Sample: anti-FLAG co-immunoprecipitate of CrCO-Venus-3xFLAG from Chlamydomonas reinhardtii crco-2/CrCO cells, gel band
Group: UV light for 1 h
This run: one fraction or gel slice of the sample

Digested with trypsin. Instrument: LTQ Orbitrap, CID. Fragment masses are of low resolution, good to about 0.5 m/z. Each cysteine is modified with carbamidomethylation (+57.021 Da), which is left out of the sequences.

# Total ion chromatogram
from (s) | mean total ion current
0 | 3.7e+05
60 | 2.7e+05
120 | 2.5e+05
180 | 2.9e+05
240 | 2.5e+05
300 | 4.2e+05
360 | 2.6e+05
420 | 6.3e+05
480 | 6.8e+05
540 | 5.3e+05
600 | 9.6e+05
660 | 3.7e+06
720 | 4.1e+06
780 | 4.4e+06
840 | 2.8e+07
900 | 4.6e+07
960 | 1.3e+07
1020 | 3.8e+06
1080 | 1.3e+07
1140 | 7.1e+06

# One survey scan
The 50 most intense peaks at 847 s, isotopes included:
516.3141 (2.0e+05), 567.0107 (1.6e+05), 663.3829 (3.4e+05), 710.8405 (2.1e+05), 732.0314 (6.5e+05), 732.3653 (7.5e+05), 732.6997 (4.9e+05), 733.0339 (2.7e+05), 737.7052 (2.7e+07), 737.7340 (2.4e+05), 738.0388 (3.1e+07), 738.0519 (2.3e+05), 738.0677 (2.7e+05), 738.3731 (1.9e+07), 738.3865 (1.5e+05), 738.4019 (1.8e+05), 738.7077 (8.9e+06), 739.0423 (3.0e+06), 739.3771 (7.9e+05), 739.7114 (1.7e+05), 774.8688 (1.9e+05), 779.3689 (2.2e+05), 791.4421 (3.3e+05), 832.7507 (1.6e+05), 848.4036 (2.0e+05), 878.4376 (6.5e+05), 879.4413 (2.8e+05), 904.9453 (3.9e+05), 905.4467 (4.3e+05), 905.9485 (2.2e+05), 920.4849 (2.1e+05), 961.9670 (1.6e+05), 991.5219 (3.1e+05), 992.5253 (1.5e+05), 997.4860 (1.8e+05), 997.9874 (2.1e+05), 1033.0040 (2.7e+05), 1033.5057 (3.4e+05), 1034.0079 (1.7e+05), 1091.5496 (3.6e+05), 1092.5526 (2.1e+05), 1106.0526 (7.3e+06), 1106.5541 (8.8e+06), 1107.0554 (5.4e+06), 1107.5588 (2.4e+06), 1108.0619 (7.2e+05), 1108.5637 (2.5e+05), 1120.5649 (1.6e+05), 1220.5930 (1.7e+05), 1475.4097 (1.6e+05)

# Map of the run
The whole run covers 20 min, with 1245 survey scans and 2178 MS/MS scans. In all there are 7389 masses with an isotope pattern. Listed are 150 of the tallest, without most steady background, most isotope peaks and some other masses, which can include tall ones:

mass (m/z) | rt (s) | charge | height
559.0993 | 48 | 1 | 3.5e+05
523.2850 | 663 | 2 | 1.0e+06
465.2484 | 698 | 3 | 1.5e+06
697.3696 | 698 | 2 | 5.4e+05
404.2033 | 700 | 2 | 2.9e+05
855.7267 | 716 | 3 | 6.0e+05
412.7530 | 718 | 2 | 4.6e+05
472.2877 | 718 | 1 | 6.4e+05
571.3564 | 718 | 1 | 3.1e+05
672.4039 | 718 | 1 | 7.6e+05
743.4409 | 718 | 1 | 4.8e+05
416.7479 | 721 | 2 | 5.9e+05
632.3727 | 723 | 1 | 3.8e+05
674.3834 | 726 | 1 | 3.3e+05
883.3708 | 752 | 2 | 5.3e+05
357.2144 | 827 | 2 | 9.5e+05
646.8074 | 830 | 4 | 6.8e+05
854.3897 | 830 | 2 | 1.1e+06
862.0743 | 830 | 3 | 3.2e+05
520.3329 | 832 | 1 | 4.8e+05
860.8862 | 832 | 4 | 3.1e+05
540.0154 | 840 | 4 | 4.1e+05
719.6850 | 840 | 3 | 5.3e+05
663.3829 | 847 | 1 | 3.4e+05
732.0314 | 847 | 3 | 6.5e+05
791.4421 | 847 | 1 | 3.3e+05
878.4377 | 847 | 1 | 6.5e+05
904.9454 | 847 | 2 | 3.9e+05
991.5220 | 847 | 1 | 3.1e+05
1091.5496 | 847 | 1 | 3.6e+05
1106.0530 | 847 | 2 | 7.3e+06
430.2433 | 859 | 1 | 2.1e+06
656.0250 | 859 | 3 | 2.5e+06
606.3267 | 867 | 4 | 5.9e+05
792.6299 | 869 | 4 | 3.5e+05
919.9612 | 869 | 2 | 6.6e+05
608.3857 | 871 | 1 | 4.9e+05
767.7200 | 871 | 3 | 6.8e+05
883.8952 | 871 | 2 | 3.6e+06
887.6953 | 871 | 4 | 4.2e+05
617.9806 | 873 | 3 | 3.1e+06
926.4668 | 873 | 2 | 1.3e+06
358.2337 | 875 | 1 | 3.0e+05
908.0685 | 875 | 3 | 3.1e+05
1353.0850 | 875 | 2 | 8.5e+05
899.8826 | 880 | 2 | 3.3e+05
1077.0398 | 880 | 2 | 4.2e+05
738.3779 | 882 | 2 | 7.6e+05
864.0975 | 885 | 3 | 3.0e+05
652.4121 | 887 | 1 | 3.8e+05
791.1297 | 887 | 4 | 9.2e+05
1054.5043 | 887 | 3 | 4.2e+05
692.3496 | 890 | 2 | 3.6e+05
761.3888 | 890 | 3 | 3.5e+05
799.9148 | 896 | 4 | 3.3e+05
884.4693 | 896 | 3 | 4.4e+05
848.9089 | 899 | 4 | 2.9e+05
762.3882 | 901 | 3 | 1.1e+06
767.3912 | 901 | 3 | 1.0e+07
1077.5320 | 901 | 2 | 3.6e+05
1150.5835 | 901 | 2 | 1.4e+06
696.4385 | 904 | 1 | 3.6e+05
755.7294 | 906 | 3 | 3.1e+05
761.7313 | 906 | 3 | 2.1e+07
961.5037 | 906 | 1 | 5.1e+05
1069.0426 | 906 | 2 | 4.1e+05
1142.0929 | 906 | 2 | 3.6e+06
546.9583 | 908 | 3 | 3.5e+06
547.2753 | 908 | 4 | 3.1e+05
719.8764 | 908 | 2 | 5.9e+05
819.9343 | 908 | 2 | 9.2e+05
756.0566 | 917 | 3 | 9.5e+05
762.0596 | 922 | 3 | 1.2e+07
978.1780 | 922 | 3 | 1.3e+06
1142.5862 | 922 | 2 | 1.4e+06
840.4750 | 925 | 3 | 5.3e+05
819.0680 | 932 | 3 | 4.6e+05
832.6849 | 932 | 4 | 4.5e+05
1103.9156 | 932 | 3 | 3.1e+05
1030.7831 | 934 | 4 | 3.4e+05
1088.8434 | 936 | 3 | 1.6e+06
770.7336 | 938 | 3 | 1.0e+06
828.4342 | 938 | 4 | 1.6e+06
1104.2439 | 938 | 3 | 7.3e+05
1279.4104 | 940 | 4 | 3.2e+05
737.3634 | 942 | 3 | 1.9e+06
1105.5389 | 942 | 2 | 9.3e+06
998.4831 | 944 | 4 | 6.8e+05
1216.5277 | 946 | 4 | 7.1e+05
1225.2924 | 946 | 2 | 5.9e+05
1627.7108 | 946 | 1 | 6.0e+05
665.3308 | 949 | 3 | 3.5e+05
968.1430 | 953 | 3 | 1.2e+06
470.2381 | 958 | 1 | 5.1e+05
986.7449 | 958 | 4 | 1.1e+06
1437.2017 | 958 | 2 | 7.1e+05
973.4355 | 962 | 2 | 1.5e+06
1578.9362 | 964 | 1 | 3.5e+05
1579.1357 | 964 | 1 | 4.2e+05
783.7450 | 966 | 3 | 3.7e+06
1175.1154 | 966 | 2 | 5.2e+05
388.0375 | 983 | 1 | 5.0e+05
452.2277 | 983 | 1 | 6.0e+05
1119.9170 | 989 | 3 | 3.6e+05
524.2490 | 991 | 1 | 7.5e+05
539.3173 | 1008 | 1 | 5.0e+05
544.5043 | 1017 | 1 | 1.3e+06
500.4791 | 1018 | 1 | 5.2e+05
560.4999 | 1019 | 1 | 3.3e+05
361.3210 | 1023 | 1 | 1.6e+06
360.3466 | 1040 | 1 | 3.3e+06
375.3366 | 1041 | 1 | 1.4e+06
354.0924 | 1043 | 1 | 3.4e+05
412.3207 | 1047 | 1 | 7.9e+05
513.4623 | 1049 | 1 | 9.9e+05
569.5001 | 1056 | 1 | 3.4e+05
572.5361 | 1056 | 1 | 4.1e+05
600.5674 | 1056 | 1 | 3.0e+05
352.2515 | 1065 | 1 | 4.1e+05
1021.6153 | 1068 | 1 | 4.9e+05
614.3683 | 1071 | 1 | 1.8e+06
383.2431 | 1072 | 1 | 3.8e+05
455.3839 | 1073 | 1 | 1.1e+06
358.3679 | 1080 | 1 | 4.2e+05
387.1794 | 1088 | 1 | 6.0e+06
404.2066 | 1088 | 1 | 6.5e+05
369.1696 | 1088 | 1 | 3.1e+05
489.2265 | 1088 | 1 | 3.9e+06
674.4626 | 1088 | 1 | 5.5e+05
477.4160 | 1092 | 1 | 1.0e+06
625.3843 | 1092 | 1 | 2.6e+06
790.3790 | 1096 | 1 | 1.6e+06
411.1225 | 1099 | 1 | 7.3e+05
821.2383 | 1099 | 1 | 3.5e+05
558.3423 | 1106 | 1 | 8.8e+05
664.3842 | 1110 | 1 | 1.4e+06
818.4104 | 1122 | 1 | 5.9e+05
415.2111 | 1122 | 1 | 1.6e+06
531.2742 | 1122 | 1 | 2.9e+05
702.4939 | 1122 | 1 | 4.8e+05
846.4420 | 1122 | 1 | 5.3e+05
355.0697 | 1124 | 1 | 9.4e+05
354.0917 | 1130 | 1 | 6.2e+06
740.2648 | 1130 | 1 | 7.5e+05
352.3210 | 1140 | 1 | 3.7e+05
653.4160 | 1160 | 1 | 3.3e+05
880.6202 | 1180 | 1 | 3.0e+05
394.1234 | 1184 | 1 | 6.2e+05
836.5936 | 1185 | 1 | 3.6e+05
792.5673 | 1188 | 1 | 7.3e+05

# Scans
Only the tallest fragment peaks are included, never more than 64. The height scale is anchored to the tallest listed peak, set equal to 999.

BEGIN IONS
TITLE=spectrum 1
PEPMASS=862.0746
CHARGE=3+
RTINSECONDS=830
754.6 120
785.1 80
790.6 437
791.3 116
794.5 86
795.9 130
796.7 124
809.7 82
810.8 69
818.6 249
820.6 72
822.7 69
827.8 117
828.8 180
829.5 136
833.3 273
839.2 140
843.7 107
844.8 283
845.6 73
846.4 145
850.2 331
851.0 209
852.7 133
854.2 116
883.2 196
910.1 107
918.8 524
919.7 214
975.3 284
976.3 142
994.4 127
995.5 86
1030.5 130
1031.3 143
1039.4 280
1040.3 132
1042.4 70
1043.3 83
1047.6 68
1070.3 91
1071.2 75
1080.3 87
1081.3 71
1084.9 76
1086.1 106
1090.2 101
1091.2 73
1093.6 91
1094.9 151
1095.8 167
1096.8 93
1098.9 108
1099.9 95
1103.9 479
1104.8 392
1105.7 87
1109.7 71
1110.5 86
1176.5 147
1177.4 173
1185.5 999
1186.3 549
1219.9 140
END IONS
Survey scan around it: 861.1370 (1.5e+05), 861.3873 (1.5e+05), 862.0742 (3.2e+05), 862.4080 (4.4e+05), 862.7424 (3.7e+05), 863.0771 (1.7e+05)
Rank 1: SQYEQLAEQNRKDAEAWFNEK
Confidence: 0.99
Peak annotations: y19^2 = 1185.5, y15^2 = 918.8, y18^2 = 1103.9, y19^3 = 790.6, y17^2 = 1039.4, y13^2 = 818.6, y14^2 = 883.2, b13^2 = 795.9, y8 = 994.4, y12^2 = 754.6, y6 = 794.5, y8+i = 995.5, b7 = 820.6, y9 = 1109.7

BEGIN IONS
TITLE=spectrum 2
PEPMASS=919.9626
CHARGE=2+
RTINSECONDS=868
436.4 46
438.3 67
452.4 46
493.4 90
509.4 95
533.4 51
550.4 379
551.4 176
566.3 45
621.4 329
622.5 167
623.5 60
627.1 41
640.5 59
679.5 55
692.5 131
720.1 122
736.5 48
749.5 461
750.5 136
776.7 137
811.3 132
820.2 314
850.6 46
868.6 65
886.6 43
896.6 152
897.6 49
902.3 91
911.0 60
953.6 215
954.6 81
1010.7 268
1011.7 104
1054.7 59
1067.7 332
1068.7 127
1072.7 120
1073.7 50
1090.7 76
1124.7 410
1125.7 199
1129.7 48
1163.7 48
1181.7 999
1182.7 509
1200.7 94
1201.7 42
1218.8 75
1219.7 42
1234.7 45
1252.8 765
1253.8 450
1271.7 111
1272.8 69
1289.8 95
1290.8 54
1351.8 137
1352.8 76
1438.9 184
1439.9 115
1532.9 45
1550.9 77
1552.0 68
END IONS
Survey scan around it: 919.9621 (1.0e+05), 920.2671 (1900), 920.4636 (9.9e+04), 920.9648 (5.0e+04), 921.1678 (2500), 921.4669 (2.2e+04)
Rank 1: SISISVAGGGGGFGAAGGFGGR
Confidence: 0.99
Peak annotations: y15 = 1181.7, y16 = 1252.8, y15+i = 1182.7, y9 = 749.5, y16+i = 1253.8, y14 = 1124.7, y6 = 550.4, y13 = 1067.7, y7 = 621.4, y20^2 = 820.2, y12 = 1010.7, y11 = 953.6, y14+i = 1125.7, y18 = 1438.9, y6+i = 551.4, y7+i = 622.5, y10 = 896.6, y19^2 = 776.7, y17 = 1351.8, y9+i = 750.5, y8 = 692.5, y13+i = 1068.7, y18^2 = 720.1, b13-H2O = 1072.7, y18+i = 1439.9, b16-H2O = 1271.7, y12+i = 1011.7, b16 = 1289.8, b15-H2O = 1200.7, y5 = 493.4, y11+i = 954.6, b19 = 1550.9, b13 = 1090.7, y17+i = 1352.8, b15 = 1218.8, b11-H2O = 868.6, prec-H2O^2 = 911.0, b7-H2O = 640.5, b16+i = 1290.8, y6-NH3 = 533.4, b13-H2O+i = 1073.7, y10+i = 897.6, b14-H2O = 1129.7, y15-H2O = 1163.7, y4 = 436.4, y16-H2O = 1234.7, b19-H2O = 1532.9, b11 = 886.6, b15+i = 1219.7, b15-H2O+i = 1201.7, y16^2 = 627.1

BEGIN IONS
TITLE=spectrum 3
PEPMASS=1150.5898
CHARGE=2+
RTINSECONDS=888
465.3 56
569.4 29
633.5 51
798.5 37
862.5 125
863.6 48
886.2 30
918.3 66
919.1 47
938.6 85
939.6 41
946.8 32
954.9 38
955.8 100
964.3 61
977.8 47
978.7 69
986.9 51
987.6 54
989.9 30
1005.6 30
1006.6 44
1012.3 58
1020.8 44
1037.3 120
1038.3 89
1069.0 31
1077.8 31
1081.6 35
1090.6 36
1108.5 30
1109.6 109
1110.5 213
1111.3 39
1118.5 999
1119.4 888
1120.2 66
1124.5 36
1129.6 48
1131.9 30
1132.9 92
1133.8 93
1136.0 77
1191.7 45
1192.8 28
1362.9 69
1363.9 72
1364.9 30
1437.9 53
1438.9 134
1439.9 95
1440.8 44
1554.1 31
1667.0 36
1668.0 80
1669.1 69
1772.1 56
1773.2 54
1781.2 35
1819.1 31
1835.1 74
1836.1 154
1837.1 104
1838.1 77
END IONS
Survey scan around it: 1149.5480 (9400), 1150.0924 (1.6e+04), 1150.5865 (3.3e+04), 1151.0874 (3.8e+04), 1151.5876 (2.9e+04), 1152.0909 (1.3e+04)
Rank 1: IITHPNFN[Deamidated]GNTLDNDIM[Oxidation]LIK
Confidence: 0.75
Other contenders: IITHPN[Deamidated]FNGNTLDNDIM[Oxidation]LIK, probability 0.15
Peak annotations (top candidate): y16 = 1836.1, b13 = 1438.9, y7 = 862.5, b10 = 1109.6, y16+i = 1837.1, b17-H2O^2 = 955.8, b13+i = 1439.9, b8 = 938.6, b15 = 1668.0, y12+i = 1363.9, y12 = 1362.9, b9-NH3 = 978.7, b15+i = 1669.1, b4 = 465.3, y5 = 633.5, y7+i = 863.6, y10 = 1191.7, b8+i = 939.6, y9 = 1090.6, b16 = 1781.2, y16-NH3 = 1819.1

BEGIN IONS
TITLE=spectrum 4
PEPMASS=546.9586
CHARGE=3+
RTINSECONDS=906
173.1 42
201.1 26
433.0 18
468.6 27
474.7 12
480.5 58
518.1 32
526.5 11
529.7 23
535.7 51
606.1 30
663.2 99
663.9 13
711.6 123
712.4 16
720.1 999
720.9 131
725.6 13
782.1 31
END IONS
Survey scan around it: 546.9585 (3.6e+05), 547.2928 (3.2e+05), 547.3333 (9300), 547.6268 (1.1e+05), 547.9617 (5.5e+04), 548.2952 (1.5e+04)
Rank 1: SLNNQFASFIDKVR
Confidence: 0.90
Peak annotations: y12^2 = 720.1, y12-NH3^2 = 711.6, y11^2 = 663.2, y12^3 = 480.5, a2 = 173.1, y13^3 = 518.1, y10^2 = 606.1, y8^2 = 468.6, b2 = 201.1

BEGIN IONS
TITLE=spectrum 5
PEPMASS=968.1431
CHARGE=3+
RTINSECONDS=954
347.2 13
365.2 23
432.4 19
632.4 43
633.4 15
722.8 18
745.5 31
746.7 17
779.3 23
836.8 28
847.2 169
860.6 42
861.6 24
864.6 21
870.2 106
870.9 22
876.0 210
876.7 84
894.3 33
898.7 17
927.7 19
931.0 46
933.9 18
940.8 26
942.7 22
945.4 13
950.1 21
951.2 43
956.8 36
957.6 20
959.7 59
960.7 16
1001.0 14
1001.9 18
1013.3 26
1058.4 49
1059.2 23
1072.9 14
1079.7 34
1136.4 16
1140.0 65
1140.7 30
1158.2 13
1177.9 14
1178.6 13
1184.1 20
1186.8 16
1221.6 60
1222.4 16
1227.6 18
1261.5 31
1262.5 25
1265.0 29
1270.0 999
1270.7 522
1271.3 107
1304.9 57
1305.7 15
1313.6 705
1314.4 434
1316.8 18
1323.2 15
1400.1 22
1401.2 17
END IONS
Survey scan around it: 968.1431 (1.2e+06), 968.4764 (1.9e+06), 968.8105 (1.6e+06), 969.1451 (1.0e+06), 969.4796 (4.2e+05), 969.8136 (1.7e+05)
Rank 1: NYSPYYNTIDDLKDQIVDLTVGNNK
Confidence: 0.99
Peak annotations: y22^2 = 1270.0, y23^2 = 1313.6, y23^3 = 876.0, y22^3 = 847.2, y23-H2O^3 = 870.2, y20^2 = 1140.0, y9 = 959.7, y19^2 = 1058.4, y6 = 632.4, y8 = 860.6, b18^2 = 1079.7, y16^2 = 894.3, y7 = 745.5, b22^2 = 1265.0, y15^2 = 836.8, y8+i = 861.6, b3 = 365.2, y14^2 = 779.3, y7+i = 746.7, y9+i = 960.7, y6+i = 633.4

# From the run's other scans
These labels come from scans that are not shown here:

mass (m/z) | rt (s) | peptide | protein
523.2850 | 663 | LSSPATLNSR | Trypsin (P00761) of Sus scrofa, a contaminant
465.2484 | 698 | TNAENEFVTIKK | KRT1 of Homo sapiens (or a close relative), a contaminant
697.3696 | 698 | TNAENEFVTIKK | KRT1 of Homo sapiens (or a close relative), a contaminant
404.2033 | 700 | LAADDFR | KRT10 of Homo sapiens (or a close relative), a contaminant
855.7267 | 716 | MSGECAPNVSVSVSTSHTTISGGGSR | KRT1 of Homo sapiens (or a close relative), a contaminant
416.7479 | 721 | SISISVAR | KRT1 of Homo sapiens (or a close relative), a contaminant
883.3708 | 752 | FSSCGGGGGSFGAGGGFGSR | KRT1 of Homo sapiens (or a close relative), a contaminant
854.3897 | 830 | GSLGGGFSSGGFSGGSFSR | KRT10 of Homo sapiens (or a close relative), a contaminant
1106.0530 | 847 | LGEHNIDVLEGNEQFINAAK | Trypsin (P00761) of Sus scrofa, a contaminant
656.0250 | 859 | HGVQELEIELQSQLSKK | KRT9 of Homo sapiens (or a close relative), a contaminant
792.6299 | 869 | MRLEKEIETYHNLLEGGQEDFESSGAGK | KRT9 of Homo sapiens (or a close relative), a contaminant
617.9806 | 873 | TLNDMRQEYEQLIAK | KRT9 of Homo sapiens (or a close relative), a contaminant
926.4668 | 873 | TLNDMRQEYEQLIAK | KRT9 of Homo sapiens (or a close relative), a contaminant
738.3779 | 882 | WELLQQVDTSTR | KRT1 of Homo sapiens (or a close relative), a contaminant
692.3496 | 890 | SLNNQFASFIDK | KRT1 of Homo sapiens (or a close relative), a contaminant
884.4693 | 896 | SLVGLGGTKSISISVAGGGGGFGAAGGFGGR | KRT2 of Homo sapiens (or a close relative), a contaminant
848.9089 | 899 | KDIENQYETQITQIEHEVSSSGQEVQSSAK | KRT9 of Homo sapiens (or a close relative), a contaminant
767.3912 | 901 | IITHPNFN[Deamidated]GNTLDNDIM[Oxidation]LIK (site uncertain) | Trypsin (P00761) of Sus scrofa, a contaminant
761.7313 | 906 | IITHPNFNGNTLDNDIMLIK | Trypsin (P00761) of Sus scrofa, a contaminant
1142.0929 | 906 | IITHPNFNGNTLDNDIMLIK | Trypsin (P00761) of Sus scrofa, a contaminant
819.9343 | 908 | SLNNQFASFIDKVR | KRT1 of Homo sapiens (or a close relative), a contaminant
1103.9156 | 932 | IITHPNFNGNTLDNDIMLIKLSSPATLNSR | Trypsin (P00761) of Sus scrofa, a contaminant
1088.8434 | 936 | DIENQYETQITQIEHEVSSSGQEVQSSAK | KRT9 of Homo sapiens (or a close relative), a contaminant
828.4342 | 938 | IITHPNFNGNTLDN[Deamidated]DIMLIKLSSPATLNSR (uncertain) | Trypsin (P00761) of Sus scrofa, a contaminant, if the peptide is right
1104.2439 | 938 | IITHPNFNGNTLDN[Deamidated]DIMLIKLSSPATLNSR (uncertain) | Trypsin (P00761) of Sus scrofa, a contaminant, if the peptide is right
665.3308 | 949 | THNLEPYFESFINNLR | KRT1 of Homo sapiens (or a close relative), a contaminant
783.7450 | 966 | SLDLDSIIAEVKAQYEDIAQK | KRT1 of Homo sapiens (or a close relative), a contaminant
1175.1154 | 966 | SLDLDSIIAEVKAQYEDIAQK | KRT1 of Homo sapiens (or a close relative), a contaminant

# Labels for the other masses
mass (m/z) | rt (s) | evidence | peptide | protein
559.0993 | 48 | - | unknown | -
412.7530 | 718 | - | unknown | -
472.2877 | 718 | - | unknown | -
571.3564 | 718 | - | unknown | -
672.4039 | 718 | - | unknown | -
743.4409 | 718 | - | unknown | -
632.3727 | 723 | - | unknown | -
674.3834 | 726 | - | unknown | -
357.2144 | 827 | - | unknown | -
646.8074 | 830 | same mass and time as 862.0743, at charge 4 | SQYEQLAEQNRKDAEAWFNEK | KRT10 of Homo sapiens (or a close relative), a contaminant
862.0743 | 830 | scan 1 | SQYEQLAEQNRKDAEAWFNEK | KRT10 of Homo sapiens (or a close relative), a contaminant
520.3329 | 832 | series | probably a PEG-type polymer or detergent, in a series with steps of C2H4O | -
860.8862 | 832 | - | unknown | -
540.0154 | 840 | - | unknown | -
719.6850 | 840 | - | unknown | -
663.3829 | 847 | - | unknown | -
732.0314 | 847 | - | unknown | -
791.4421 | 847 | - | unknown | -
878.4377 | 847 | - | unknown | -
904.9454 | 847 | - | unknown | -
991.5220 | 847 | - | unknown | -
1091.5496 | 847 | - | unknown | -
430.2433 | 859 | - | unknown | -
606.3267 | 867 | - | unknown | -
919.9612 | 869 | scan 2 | SISISVAGGGGGFGAAGGFGGR | KRT2 of Homo sapiens (or a close relative), a contaminant
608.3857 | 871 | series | probably a PEG-type polymer or detergent, in a series with steps of C2H4O | -
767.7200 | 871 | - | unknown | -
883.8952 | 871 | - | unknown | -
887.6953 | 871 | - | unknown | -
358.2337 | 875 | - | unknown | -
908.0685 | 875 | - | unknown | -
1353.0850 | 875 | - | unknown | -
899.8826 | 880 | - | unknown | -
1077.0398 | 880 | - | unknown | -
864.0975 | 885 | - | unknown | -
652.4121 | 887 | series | probably a PEG-type polymer or detergent, in a series with steps of C2H4O | -
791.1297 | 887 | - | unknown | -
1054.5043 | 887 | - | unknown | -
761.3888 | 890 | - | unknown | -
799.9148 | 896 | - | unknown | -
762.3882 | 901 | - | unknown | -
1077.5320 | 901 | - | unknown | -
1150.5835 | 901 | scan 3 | IITHPNFN[Deamidated]GNTLDNDIM[Oxidation]LIK (site uncertain) | Trypsin (P00761) of Sus scrofa, a contaminant
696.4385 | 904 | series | probably a PEG-type polymer or detergent, in a series with steps of C2H4O | -
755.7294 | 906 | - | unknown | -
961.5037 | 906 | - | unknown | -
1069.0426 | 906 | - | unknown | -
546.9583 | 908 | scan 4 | SLNNQFASFIDKVR | KRT1 of Homo sapiens (or a close relative), a contaminant
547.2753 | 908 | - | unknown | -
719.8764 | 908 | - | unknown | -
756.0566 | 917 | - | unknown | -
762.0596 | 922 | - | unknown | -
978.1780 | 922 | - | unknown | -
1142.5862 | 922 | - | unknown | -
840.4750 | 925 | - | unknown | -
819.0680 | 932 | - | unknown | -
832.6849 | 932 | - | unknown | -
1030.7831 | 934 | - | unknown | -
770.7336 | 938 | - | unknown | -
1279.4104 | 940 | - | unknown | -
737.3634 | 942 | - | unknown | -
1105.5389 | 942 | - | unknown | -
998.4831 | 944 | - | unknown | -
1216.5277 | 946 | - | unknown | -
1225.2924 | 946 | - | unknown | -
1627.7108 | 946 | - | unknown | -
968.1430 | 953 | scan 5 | NYSPYYNTIDDLKDQIVDLTVGNNK | KRT9 of Homo sapiens (or a close relative), a contaminant
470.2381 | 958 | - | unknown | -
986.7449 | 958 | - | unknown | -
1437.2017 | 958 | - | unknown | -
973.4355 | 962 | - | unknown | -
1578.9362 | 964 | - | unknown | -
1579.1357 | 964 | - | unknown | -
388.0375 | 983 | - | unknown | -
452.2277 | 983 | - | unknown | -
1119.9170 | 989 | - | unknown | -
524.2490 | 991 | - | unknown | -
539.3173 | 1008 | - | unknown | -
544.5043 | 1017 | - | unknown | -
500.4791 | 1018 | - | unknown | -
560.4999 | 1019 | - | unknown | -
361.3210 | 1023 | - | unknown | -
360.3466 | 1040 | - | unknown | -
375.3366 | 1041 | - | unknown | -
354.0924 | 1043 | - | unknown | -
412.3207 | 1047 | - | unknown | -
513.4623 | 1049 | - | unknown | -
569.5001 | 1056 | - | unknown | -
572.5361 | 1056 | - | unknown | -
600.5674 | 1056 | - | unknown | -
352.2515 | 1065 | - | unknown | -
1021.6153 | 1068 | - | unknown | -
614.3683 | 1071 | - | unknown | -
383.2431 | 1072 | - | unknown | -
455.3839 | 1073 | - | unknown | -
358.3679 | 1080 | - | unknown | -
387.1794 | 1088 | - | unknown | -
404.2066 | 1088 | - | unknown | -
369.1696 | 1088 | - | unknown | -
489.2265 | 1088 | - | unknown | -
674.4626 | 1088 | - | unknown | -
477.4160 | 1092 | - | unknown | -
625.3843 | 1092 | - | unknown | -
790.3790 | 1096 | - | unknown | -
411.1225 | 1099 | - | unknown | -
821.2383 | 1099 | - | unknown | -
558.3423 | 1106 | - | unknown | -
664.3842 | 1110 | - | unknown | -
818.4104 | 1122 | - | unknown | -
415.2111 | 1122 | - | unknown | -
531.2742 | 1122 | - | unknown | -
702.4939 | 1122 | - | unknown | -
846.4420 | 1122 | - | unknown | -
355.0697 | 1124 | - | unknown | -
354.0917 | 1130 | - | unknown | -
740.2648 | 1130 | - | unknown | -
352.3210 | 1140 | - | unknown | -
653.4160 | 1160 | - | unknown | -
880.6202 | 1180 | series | probably a PEG-type polymer or detergent, in a series with steps of C2H4O | -
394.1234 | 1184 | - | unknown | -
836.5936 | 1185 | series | probably a PEG-type polymer or detergent, in a series with steps of C2H4O | -
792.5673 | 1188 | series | probably a PEG-type polymer or detergent, in a series with steps of C2H4O | -

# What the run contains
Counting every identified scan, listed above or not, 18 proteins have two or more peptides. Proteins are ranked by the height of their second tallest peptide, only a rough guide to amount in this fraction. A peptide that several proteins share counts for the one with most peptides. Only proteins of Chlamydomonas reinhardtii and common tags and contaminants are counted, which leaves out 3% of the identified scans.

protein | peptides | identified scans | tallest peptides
Trypsin (P00761, Sus scrofa), a common contaminant | 15 | 52 | 2.7e+07 2.1e+07 3.0e+06
Keratin, type II cytoskeletal 1 (KRT1, P04264, Homo sapiens), a common contaminant | 64 | 102 | 3.7e+06 3.5e+06 1.5e+06
Keratin, type I cytoskeletal 9 (KRT9, P35527, Homo sapiens), a common contaminant | 50 | 87 | 3.1e+06 2.6e+06 2.5e+06
Keratin, type I cytoskeletal 10 (KRT10, P13645, Homo sapiens), a common contaminant | 37 | 54 | 1.1e+06 1.0e+06 9.6e+05
Keratin, type II cytoskeletal 2 epidermal (KRT2, P35908, Homo sapiens), a common contaminant | 44 | 54 | 6.6e+05 5.6e+05 4.4e+05
Keratin, type II cytoskeletal 5 (KRT5, P13647, Homo sapiens), a common contaminant | 14 | 17 | 2.3e+05 1.9e+05 9.6e+04
Keratin, type II cytoskeletal 6A (KRT6A, P02538, Homo sapiens), a common contaminant | 23 | 27 | 2.5e+05 1.4e+05 1.3e+05
Albumin (ALB, P02768, Homo sapiens), a common contaminant | 25 | 30 | 2.1e+05 1.3e+05 1.2e+05
Keratin, type I cytoskeletal 16 (KRT16, P08779, Homo sapiens), a common contaminant | 9 | 11 | 1.6e+05 1.1e+05 8.7e+04
Keratin, type I cytoskeletal 14 (KRT14, P02533, Homo sapiens), a common contaminant | 16 | 17 | 1.3e+05 1.0e+05 6.9e+04
CCAAT-box binding factor HAP3-like protein (HAP3, A0A0I9QPW6) | 2 | 8 | 7.2e+05 4.7e+04
Dermcidin (DCD, P81605, Homo sapiens), a common contaminant | 5 | 5 | 2.1e+05 1.8e+04 7300
Albumin (ALB, P02769, Bos taurus), a common contaminant | 5 | 5 | 3.0e+04 1.6e+04 1.4e+04
Desmoglein-1 (DSG1, Q02413, Homo sapiens), a common contaminant | 5 | 5 | 3.7e+04 1.4e+04 6100
Keratin, type II cytoskeletal 6B (KRT6B, P04259, Homo sapiens), a common contaminant | 3 | 3 | 1.7e+05 1.4e+04 1.2e+04
Keratin, type I cytoskeletal 17 (KRT17, Q04695, Homo sapiens), a common contaminant | 2 | 2 | 1.3e+04 7300
Hornerin (HRNR, Q86YZ3, Homo sapiens), a common contaminant | 7 | 9 | 7300 5800 4800
Sfi1 spindle body domain-containing protein (CHLRE_04g215800v5, A0A2K3DTQ9) | 7 | 7 | 6.1e+04 1800 0